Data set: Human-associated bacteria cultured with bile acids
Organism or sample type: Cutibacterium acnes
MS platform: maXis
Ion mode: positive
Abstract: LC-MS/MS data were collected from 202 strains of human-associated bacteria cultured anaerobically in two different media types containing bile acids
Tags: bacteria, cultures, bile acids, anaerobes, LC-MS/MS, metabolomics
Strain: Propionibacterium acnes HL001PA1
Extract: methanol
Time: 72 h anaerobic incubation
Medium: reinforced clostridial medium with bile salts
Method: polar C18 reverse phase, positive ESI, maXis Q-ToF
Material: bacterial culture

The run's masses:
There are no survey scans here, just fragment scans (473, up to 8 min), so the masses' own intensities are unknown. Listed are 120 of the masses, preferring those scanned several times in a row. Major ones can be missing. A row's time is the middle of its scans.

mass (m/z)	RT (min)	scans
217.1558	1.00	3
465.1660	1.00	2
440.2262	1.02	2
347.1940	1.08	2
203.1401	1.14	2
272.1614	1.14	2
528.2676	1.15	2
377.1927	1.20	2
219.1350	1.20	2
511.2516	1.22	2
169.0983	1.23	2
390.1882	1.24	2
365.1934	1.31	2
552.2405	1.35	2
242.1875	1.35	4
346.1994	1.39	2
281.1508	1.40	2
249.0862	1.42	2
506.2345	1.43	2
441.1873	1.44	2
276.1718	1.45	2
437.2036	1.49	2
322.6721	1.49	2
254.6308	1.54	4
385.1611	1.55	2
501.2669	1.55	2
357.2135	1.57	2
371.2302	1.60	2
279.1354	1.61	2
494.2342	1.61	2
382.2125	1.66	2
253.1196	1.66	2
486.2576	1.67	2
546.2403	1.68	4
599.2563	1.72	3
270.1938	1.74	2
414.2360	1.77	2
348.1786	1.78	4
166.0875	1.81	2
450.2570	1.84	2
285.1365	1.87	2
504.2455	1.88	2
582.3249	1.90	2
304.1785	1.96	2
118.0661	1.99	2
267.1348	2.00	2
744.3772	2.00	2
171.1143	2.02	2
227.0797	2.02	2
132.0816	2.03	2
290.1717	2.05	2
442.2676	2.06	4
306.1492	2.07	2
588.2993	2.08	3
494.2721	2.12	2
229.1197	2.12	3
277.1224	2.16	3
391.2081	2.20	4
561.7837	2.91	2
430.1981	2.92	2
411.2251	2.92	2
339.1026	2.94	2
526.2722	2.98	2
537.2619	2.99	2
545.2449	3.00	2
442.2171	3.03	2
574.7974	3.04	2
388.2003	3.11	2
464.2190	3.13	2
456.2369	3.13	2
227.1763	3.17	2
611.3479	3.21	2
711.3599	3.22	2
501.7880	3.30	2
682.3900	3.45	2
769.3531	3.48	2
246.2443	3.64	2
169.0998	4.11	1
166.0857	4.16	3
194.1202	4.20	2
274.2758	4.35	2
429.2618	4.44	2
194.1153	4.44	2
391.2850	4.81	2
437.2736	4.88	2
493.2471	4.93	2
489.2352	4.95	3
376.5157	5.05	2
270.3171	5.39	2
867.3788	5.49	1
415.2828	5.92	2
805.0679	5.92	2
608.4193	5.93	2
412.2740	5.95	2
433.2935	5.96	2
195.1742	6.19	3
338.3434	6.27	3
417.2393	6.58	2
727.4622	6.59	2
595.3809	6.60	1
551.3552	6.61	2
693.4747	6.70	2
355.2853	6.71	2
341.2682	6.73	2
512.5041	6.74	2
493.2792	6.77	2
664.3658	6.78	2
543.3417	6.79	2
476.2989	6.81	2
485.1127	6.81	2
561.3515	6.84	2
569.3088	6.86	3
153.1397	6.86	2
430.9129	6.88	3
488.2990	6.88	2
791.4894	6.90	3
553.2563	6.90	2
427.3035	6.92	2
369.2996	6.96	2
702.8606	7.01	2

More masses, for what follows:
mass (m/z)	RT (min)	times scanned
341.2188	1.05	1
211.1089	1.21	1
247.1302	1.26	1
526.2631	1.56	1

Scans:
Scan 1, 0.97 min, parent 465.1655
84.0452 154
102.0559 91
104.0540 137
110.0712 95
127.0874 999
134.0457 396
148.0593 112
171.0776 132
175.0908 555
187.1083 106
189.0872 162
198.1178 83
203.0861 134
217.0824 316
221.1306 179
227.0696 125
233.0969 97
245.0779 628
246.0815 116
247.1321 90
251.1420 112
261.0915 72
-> Ion C17H29N4O9S+, likely [M+H]+ of C17H28N4O9S; structure open. (p = 0.97).
Assigned peaks: 84.0452 = C4H6NO+; 102.0559 = C4H8NO2+; 110.0712 = C5H8N3+; 127.0874 = C6H11N2O+; 134.0457 = C4H8NO4+; 175.0908 = C7H15N2OS+; 187.1083 = C8H15N2O3+; 189.0872 = C7H13N2O4+; 217.0824 = C8H13N2O5+; 221.1306 = C9H21N2O2S+; 245.0779 = C9H13N2O6+; 247.1321 = C15H19O3+; 251.1420 = C10H23N2O3S+
Possible structures for C17H28N4O9S [M+H]+ (probability): 0.22 CSCCC(NC(=O)C(C)N)C(=O)NC(CCC(=O)O)C(=O)NC(CC(=O)O)C(=O)O (in silico); 0.78 other

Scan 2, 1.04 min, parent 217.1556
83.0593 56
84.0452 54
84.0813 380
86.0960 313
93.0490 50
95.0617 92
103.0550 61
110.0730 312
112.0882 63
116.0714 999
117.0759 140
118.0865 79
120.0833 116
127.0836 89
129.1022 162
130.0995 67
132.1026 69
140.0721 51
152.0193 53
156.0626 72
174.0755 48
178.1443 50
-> Ion C10H21N2O3+, likely [M+H]+ of C10H20N2O3; structure open. (p = 0.82). Likely class: Carboxylic acids and derivatives.
Assigned peaks: 84.0452 = C4H6NO+; 84.0813 = C5H10N+; 86.0960 = C5H12N+; 103.0550 = C8H7+; 116.0714 = C5H10NO2+; 118.0865 = C5H12NO2+ loss of C5H9NO; 129.1022 = C6H13N2O+ loss of C4H8O2; 132.1026 = C6H14NO2+ loss of C4H7NO; 178.1443 = C8H20NO3+ loss of C2HN
Possible structures for C10H20N2O3 [M+H]+ (probability): 0.14 Lys-C4:0, CCCC(=O)NC(CCCCN)C(=O)O; 0.04 Ornithine-C5:0, CCCCC(=O)NC(CCCN)C(=O)O; 0.82 other

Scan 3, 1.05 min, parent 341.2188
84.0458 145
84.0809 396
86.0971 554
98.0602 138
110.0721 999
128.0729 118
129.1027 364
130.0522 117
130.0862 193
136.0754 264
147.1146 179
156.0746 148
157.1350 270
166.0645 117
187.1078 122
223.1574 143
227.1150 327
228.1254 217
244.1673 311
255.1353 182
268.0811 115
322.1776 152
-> [M+H]+ of C16H28N4O4; a weak lead is prolylprolyllysine, NCCCCC(NC(=O)C1CCCN1C(=O)C1CCCN1)C(=O)O or something close to it. This scan alone may not settle the call. (p = 0.69).
Assigned peaks: 84.0809 = C5H10N+; 86.0971 = C5H12N+; 98.0602 = C5H8NO+; 110.0721 = C5H8N3+; 129.1027 = C6H13N2O+; 130.0522 = C8H6N2+•; 130.0862 = C6H12NO2+; 136.0754 = C8H10NO+; 166.0645 = C12H8N+; 187.1078 = C8H15N2O3+; 223.1574 = C13H21NO2+•; 228.1254 = C14H16N2O+•; 255.1353 = C12H19N2O4+ loss of C4H10N2
Possible structures for C16H28N4O4 [M+H]+ (probability): 0.32 prolylprolyllysine, NCCCCC(NC(=O)C1CCCN1C(=O)C1CCCN1)C(=O)O; 0.68 other

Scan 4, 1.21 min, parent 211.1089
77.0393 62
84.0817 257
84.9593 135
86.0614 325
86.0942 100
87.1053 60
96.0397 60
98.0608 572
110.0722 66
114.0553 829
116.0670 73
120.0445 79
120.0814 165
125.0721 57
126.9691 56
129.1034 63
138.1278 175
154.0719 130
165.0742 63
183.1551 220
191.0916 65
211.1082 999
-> [M+H]+ of C10H14N2O3; a weak lead is Cyclic-Pro-hyp, O=C1C2CC(O)CN2C(=O)C2CCCN12 or something close to it. (p = 0.58). Likely class: Carboxylic acids and derivatives. This scan alone may not settle the call.
Assigned peaks: 77.0393 = C6H5+; 84.0817 = C5H10N+; 98.0608 = C5H8NO+; 114.0553 = C5H8NO2+ loss of C5H7NO; 120.0445 = C7H6NO+ loss of C3H9NO2; 120.0814 = C8H10N+ loss of C2H5NO3; 211.1082 = C10H15N2O3+ precursor

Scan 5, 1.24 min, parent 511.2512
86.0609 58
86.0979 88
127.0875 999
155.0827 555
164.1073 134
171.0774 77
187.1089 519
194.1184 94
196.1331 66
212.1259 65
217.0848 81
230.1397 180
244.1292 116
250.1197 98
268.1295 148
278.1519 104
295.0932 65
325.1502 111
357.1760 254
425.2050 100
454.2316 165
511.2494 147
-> [M+H]+ of C22H34N6O8; a weak lead is CC(NC(=O)C1CCCN1C(=O)CNC(=O)C1CC(O)CN1C(=O)C1CCCN1C(=O)CN)C(=O)O or something close to it. (p = 0.69). Likely class: Polypeptides.
Assigned peaks: 86.0609 = C4H8NO+; 127.0875 = C6H11N2O+; 164.1073 = C10H14NO+; 171.0774 = C7H11N2O3+; 194.1184 = C11H16NO2+; 196.1331 = C11H18NO2+; 244.1292 = C10H18N3O4+; 268.1295 = C12H18N3O4+; 295.0932 = C13H15N2O6+; 325.1502 = C14H21N4O5+; 357.1760 = C15H25N4O6+; 454.2316 = C20H32N5O7+ loss of C2H3NO; 511.2494 = C22H35N6O8+ precursor

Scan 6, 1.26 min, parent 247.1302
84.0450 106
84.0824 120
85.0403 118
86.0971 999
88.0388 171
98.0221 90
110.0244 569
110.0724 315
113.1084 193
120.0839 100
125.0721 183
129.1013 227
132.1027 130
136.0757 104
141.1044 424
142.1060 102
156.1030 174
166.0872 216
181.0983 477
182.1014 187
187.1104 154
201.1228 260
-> [M+H]+ of C10H18N2O5; a weak lead is aspartylleucine, CC(C)CC(NC(=O)C(N)CC(=O)O)C(=O)O or something close to it. (p = 0.57). Likely class: Carboxylic acids and derivatives.
Assigned peaks: 84.0450 = C4H6NO+; 85.0403 = C3H5N2O+; 86.0971 = C5H12N+; 88.0388 = C3H6NO2+; 110.0244 = C5H4NO2+; 129.1013 = C6H13N2O+; 132.1027 = C6H14NO2+; 136.0757 = C8H10NO+; 166.0872 = C9H12NO2+; 201.1228 = C9H17N2O3+ loss of CH2O2

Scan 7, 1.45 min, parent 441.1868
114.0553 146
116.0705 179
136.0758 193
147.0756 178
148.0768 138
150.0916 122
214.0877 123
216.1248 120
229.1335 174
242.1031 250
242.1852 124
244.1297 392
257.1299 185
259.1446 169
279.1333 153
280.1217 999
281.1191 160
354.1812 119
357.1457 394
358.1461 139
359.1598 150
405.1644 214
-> Ion C20H29N2O9+, likely [M+H]+ of C20H28N2O9; structure open. (p = 0.88). Likely class: Carboxylic acids and derivatives. This scan alone may not settle the call.
Assigned peaks: 114.0553 = C5H8NO2+; 116.0705 = C5H10NO2+; 136.0758 = C8H10NO+; 147.0756 = C5H11N2O3+; 150.0916 = C9H12NO+; 216.1248 = C13H16N2O+•; 229.1335 = C14H17N2O+; 242.1031 = C11H16NO5+; 257.1299 = C15H17N2O2+; 259.1446 = C15H19N2O2+; 279.1333 = C14H19N2O4+; 280.1217 = C17H16N2O2+•; 357.1457 = C19H21N2O5+; 359.1598 = C19H23N2O5+; 405.1644 = C20H25N2O7+ loss of 2 H2O
Possible structures for C20H28N2O9 [M+H]+ (probability): 0.06 O=C(CNC(Cc1ccc(O)cc1)C(=O)N1CCCC1C(=O)O)C(O)C(O)C(O)CO (in silico); 0.05 O=C(O)C1CCCN1C(=O)C(Cc1ccc(O)cc1)NCC1(O)OC(CO)C(O)C1O (in silico); 0.89 other

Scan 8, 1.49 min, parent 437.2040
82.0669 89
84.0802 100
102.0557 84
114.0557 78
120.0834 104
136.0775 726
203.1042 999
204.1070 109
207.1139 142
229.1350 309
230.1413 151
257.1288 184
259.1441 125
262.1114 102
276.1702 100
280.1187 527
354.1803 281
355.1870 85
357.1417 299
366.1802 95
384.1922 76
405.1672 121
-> Ion C20H29N4O7+, likely [M+H]+ of C20H28N4O7; structure open. (p = 0.95).
Assigned peaks: 84.0802 = C5H10N+; 102.0557 = C4H8NO2+; 114.0557 = C5H8NO2+; 203.1042 = C11H13N3O+•; 207.1139 = C11H15N2O2+; 257.1288 = C15H17N2O2+; 259.1441 = C15H19N2O2+; 262.1114 = C17H14N2O+•; 276.1702 = C15H22N3O2+; 280.1187 = C14H18NO5+; 355.1870 = C17H27N2O6+ loss of C3H2N2O; 357.1417 = C14H21N4O7+ loss of C6H8

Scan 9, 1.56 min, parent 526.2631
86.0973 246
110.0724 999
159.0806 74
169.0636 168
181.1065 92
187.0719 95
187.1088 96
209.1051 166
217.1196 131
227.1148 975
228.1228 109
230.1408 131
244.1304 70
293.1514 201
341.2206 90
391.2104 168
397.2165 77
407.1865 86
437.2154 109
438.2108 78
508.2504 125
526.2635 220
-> [M+H]+ of C22H35N7O8; a weak lead is CC(C)CC(NC(=O)CNC(=O)C(N)CCC(=O)O)C(=O)NC(Cc1cnc[nH]1)C(=O)NC(C)C(=O)O or something close to it. (p = 0.51). Likely class: Polypeptides.
Assigned peaks: 86.0973 = C5H12N+; 159.0806 = C11H11O+; 169.0636 = C10H7N3+•; 181.1065 = C7H17O5+; 209.1051 = C11H15NO3+•; 217.1196 = C10H13N6+; 227.1148 = C9H15N4O3+; 228.1228 = C11H18NO4+; 230.1408 = C12H16N5+; 407.1865 = C14H27N6O8+; 437.2154 = C19H29N6O6+ loss of C3H7NO2; 508.2504 = C22H34N7O7+ loss of H2O; 526.2635 = C22H36N7O8+ precursor
Possible structures for C22H35N7O8 [M+H]+ (probability): 0.13 CC(C)CC(NC(=O)CNC(=O)C(N)CCC(=O)O)C(=O)NC(Cc1cnc[nH]1)C(=O)NC(C)C(=O)O; 0.87 other

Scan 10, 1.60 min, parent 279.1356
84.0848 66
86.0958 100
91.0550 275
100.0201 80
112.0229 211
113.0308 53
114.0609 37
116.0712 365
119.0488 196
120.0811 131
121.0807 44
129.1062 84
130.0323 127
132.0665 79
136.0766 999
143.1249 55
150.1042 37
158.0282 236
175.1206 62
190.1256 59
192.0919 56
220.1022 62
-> Ion C14H19N2O4+, likely [M+H]+ of C14H18N2O4; structure open. (p = 0.90). Likely class: Carboxylic acids and derivatives. This scan alone may not settle the call.
Assigned peaks: 86.0958 = C5H12N+; 91.0550 = C7H7+; 116.0712 = C5H10NO2+; 119.0488 = C8H7O+; 120.0811 = C8H10N+; 136.0766 = C8H10NO+
Possible structures for C14H18N2O4 [M+H]+ (probability): 0.13 tyrosyl-proline, NC(Cc1ccc(O)cc1)C(=O)N1CCCC1C(=O)O; 0.87 other

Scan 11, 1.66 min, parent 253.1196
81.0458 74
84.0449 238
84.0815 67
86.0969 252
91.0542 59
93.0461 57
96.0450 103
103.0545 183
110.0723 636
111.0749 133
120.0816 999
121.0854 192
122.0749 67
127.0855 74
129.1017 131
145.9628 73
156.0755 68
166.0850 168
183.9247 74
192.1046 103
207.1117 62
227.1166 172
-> [M+H]+ of C12H16N2O4; a weak lead is Ser-phe, NC(CO)C(=O)NC(Cc1ccccc1)C(=O)O or something close to it. (p = 0.69). Likely class: Carboxylic acids and derivatives.
Assigned peaks: 84.0449 = C4H6NO+; 84.0815 = C5H10N+; 86.0969 = C5H12N+; 91.0542 = C7H7+; 96.0450 = C5H6NO+; 103.0545 = C8H7+; 120.0816 = C8H10N+; 129.1017 = C6H13N2O+; 207.1117 = C11H15N2O2+ loss of CH2O2
Possible structures for C12H16N2O4 [M+H]+ (probability): 0.27 Ser-phe, NC(CO)C(=O)NC(Cc1ccccc1)C(=O)O; 0.05 H-Phe-Ser-OH, NC(Cc1ccccc1)C(=O)NC(CO)C(=O)O; 0.68 other

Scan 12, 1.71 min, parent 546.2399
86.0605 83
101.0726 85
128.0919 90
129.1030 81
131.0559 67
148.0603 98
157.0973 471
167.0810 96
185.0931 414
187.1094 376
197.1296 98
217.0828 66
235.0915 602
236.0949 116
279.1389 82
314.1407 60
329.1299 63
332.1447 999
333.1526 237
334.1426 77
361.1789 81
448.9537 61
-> Ion C22H36N5O11+, likely [M+H]+ of C22H35N5O11; structure open. (p = 0.93).
Assigned peaks: 86.0605 = C4H8NO+; 129.1030 = C6H13N2O+; 148.0603 = C5H10NO4+; 157.0973 = C7H13N2O2+; 167.0810 = C8H11N2O2+; 185.0931 = C8H13N2O3+; 187.1094 = C11H13N3+•; 197.1296 = C10H17N2O2+; 217.0828 = C8H13N2O5+; 235.0915 = C8H15N2O6+; 279.1389 = C19H19O2+; 329.1299 = C9H21N4O9+; 332.1447 = C13H22N3O7+
Possible structures for C22H35N5O11 [M+H]+ (probability): 0.22 CC(C)C(NC(=O)C(N)CC(=O)O)C(=O)N1CCCC1C(=O)NC(CO)C(=O)NC(CCC(=O)O)C(=O)O (in silico); 0.78 other

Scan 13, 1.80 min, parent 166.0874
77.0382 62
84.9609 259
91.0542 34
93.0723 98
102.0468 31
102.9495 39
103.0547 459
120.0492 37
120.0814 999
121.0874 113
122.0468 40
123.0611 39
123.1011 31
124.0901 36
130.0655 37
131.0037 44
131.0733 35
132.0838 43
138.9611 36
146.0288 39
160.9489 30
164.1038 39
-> [M+H]+ of C9H11NO2; best candidate, uncertain: Phenylalanine, NC(Cc1ccccc1)C(=O)O. This scan alone may not settle the call. (p = 0.69).
Assigned peaks: 77.0382 = C6H5+ loss of C3H7NO2; 103.0547 = C8H7+ loss of CH5NO2; 120.0814 = C8H10N+ loss of CH2O2
Possible structures for C9H11NO2 [M+H]+ (probability): 0.69 Phenylalanine, NC(Cc1ccccc1)C(=O)O; 0.31 other

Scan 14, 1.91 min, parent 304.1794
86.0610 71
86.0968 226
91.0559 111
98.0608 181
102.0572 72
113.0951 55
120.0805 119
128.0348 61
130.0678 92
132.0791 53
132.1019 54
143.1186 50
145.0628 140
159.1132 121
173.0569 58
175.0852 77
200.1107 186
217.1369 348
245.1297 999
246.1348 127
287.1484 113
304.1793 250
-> Likely N=C(N)NCCCC1NC(=O)C(Cc2ccccc2)NC1=O or a close isomer (C15H21N5O2, [M+H]+). (p = 0.73). Likely class: Carboxylic acids and derivatives.
Assigned peaks: 86.0610 = C4H8NO+; 86.0968 = C5H12N+; 98.0608 = C5H8NO+; 120.0805 = C8H10N+; 132.1019 = C6H14NO2+; 143.1186 = C7H15N2O+; 145.0628 = C8H7N3+•; 159.1132 = C7H15N2O2+; 245.1297 = C14H17N2O2+ loss of CH5N3; 304.1793 = C15H22N5O2+ precursor

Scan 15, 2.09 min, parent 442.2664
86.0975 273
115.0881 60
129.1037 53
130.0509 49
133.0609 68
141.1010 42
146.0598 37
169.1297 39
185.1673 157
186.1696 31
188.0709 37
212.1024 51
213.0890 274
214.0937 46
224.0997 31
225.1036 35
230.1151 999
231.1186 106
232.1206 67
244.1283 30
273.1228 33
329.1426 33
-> Ion C20H36N5O6+, likely [M+H]+ of C20H35N5O6; structure open. (p = 0.92).
Assigned peaks: 133.0609 = C4H9N2O3+; 212.1024 = C9H14N3O3+; 213.0890 = C12H11N3O+•
Possible structures for C20H35N5O6 [M+H]+ (probability): 0.09 CC(C)CC(N)C(=O)NC(C(=O)N1CCCC1C(=O)NC(CC(N)=O)C(=O)O)C(C)C (in silico); 0.06 CCC(C)C(N)C(=O)NC(C(=O)N1CCCC1C(=O)NC(CC(N)=O)C(=O)O)C(C)C (in silico); 0.85 other

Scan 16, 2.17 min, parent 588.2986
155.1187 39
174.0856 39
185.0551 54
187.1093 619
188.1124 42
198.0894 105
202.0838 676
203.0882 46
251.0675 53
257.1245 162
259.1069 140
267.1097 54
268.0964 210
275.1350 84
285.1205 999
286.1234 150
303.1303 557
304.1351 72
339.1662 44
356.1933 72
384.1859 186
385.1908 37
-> Ion C24H42N7O10+, likely [M+H]+ of C24H41N7O10; structure open. (p = 0.96). Likely class: Carboxylic acids and derivatives.
Assigned peaks: 185.0551 = C7H9N2O4+; 187.1093 = C11H13N3+•; 202.0838 = C8H8N7+; 259.1069 = C14H15N2O3+; 267.1097 = C11H15N4O4+; 268.0964 = C16H14NO3+; 275.1350 = C10H19N4O5+

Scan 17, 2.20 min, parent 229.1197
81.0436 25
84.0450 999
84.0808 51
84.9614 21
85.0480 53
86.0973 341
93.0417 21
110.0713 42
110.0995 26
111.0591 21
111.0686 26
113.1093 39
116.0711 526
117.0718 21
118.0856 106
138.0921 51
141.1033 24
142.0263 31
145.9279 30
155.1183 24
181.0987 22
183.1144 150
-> Ion C10H17N2O4+, likely [M+H]+ of C10H16N2O4; structure open. (p = 0.76).
Assigned peaks: 84.0450 = C4H6NO+; 84.0808 = C5H10N+; 86.0973 = C5H12N+; 116.0711 = C5H10NO2+; 118.0856 = C5H12NO2+; 138.0921 = C8H12NO+ loss of C2H5NO3

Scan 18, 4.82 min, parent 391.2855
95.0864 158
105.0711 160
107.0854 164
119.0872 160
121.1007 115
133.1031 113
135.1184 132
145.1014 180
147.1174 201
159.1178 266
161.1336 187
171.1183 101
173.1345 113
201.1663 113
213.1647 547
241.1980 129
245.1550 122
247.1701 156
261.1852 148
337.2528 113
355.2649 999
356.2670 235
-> Neutral formula C24H40O5 ([M+H-H2O]+); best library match cholic acid, SMILES CC(CCC(=O)O)C1CCC2C3C(O)CC4CC(O)CCC4(C)C3CC(O)C12C. Belongs to Lipids and lipid-like molecules > Steroids and steroid derivatives.
Assigned peaks: 95.0864 = C7H11+; 107.0854 = C8H11+; 121.1007 = C9H13+; 145.1014 = C11H13+; 147.1174 = C11H15+; 213.1647 = C16H21+; 245.1550 = C16H21O2+; 247.1701 = C16H23O2+; 261.1852 = C17H25O2+; 337.2528 = C24H33O+ loss of 3 H2O; 355.2649 = C24H35O2+ loss of 2 H2O

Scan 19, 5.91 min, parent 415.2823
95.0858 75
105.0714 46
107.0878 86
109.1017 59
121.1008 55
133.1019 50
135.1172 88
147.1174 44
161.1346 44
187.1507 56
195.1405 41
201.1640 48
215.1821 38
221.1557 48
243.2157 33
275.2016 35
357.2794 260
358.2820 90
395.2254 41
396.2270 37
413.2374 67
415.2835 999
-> Likely ChenoDeoxyCholic acid, CC(CCC(=O)O)C1CCC2C3C(O)CC4CC(O)CCC4(C)C3CCC12C or a close isomer (C24H40O4, [M+Na]+). (p = 0.89).
Assigned peaks: 95.0858 = C7H11+; 109.1017 = C8H13+; 121.1008 = C9H13+; 133.1019 = C10H13+; 135.1172 = C10H15+; 147.1174 = C11H15+; 201.1640 = C15H21+; 275.2016 = C18H27O2+; 357.2794 = C24H37O2+; 415.2835 = C24H40NaO4+ precursor

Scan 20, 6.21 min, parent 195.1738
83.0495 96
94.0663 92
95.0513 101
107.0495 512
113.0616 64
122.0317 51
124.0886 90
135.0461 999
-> Ion C13H23O+, likely [M+H]+ of C13H22O; structure open. Much of the strong signal is not assigned to this ion.

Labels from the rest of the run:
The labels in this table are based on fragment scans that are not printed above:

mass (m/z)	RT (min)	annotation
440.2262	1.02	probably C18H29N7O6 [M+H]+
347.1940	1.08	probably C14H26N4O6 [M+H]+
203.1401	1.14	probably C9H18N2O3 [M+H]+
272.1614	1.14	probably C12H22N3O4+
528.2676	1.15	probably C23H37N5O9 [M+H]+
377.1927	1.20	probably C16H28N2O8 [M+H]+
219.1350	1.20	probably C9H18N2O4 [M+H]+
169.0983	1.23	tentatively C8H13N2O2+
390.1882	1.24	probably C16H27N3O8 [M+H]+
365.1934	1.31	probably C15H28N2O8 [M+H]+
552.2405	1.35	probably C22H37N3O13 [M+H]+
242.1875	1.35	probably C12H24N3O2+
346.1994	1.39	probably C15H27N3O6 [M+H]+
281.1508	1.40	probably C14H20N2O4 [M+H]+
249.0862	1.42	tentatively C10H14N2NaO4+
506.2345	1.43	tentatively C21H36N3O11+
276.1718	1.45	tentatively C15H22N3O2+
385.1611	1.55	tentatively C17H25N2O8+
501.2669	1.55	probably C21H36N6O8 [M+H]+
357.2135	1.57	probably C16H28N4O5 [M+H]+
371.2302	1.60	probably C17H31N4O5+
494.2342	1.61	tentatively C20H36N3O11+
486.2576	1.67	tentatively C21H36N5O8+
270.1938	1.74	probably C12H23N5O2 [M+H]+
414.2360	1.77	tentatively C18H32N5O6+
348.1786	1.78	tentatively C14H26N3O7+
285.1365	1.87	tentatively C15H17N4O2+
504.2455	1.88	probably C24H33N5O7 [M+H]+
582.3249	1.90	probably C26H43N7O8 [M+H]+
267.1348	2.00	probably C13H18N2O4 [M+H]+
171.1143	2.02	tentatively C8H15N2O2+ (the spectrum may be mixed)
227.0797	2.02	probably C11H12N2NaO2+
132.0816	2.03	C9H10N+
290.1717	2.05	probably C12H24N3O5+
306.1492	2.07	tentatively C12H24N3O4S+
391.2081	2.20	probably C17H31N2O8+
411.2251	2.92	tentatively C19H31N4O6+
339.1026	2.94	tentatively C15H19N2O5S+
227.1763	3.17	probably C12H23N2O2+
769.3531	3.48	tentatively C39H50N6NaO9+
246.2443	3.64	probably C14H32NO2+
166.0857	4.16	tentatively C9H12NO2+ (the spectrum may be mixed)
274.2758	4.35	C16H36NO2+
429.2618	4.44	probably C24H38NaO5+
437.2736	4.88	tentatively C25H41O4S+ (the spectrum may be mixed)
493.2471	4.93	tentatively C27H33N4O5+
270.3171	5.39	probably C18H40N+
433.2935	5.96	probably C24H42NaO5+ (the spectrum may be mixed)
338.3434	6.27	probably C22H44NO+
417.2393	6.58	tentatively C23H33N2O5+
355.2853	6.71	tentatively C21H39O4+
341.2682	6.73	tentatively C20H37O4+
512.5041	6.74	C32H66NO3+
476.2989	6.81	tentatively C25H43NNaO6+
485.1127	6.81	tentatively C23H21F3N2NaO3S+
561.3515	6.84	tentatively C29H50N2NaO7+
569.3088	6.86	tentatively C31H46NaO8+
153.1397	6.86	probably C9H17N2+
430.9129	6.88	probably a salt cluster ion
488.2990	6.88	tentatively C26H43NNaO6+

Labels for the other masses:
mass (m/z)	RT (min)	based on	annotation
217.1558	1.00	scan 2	probably C10H20N2O3 [M+H]+
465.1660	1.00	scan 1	probably C17H28N4O9S [M+H]+
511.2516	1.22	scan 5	tentatively CC(NC(=O)C1CCCN1C(=O)CNC(=O)C1CC(O)CN1C(=O)C1CCCN1C(=O)CN)C(=O)O or an isomer, C22H34N6O8 [M+H]+
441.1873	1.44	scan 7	probably C20H28N2O9 [M+H]+
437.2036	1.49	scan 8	probably C20H28N4O7 [M+H]+
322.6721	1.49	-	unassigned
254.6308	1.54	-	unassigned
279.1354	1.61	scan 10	probably C14H18N2O4 [M+H]+
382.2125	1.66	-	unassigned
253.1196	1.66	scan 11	tentatively Ser-phe or an isomer, C12H16N2O4 [M+H]+
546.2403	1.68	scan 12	probably C22H35N5O11 [M+H]+
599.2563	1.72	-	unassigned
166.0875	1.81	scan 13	tentatively Phenylalanine, C9H11NO2 [M+H]+
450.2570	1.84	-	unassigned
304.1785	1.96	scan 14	likely N=C(N)NCCCC1NC(=O)C(Cc2ccccc2)NC1=O or an isomer, C15H21N5O2 [M+H]+
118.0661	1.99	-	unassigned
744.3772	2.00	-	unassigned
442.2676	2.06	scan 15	probably C20H35N5O6 [M+H]+
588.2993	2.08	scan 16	probably C24H41N7O10 [M+H]+
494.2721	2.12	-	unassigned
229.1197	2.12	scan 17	probably C10H16N2O4 [M+H]+
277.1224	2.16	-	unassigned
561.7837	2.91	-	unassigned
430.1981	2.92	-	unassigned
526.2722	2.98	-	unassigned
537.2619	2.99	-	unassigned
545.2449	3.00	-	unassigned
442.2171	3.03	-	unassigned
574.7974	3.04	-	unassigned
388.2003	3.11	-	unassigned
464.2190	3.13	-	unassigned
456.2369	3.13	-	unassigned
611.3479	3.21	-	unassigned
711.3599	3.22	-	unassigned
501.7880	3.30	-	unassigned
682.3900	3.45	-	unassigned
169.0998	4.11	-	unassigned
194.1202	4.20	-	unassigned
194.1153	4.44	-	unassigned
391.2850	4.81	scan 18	putatively cholic acid, C24H40O5 [M+H-H2O]+
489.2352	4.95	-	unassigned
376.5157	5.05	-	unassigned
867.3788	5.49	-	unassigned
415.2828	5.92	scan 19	likely ChenoDeoxyCholic acid or an isomer, C24H40O4 [M+Na]+
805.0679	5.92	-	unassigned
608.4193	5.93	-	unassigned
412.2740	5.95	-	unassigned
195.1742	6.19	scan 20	probably C13H22O [M+H]+ (the spectrum may be mixed)
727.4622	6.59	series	probably an ethoxylated polymer, in a series 44.026 Da apart in neutral mass
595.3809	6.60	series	probably an ethoxylated polymer, in a series 44.026 Da apart in neutral mass
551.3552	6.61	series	probably an ethoxylated polymer, in a series 44.026 Da apart in neutral mass
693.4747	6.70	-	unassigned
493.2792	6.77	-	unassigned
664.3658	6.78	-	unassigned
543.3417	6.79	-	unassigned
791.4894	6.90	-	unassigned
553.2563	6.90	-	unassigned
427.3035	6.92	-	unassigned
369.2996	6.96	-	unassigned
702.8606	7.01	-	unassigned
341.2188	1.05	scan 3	tentatively prolylprolyllysine or an isomer, C16H28N4O4 [M+H]+
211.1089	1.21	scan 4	tentatively Cyclic-Pro-hyp or an isomer, C10H14N2O3 [M+H]+
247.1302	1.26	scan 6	tentatively aspartylleucine or an isomer, C10H18N2O5 [M+H]+
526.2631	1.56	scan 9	tentatively CC(C)CC(NC(=O)CNC(=O)C(N)CCC(=O)O)C(=O)NC(Cc1cnc[nH]1)C(=O)NC(C)C(=O)O or an isomer, C22H35N7O8 [M+H]+

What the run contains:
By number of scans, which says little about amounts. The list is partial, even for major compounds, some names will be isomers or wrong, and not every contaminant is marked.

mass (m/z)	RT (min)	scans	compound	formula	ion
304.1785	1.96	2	likely N=C(N)NCCCC1NC(=O)C(Cc2ccccc2)NC1=O or an isomer	C15H21N5O2	[M+H]+
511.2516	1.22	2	tentatively CC(NC(=O)C1CCCN1C(=O)CNC(=O)C1CC(O)CN1C(=O)C1CCCN1C(=O)CN)C(=O)O or an isomer	C22H34N6O8	[M+H]+
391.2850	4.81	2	putatively cholic acid	C24H40O5	[M+H-H2O]+
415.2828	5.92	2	likely ChenoDeoxyCholic acid or an isomer	C24H40O4	[M+Na]+
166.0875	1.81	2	tentatively Phenylalanine	C9H11NO2	[M+H]+
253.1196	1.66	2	tentatively Ser-phe or an isomer	C12H16N2O4	[M+H]+
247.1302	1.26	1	tentatively aspartylleucine or an isomer	C10H18N2O5	[M+H]+
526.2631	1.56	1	tentatively CC(C)CC(NC(=O)CNC(=O)C(N)CCC(=O)O)C(=O)NC(Cc1cnc[nH]1)C(=O)NC(C)C(=O)O or an isomer	C22H35N7O8	[M+H]+
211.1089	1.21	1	tentatively Cyclic-Pro-hyp or an isomer	C10H14N2O3	[M+H]+
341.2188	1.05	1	tentatively prolylprolyllysine or an isomer	C16H28N4O4	[M+H]+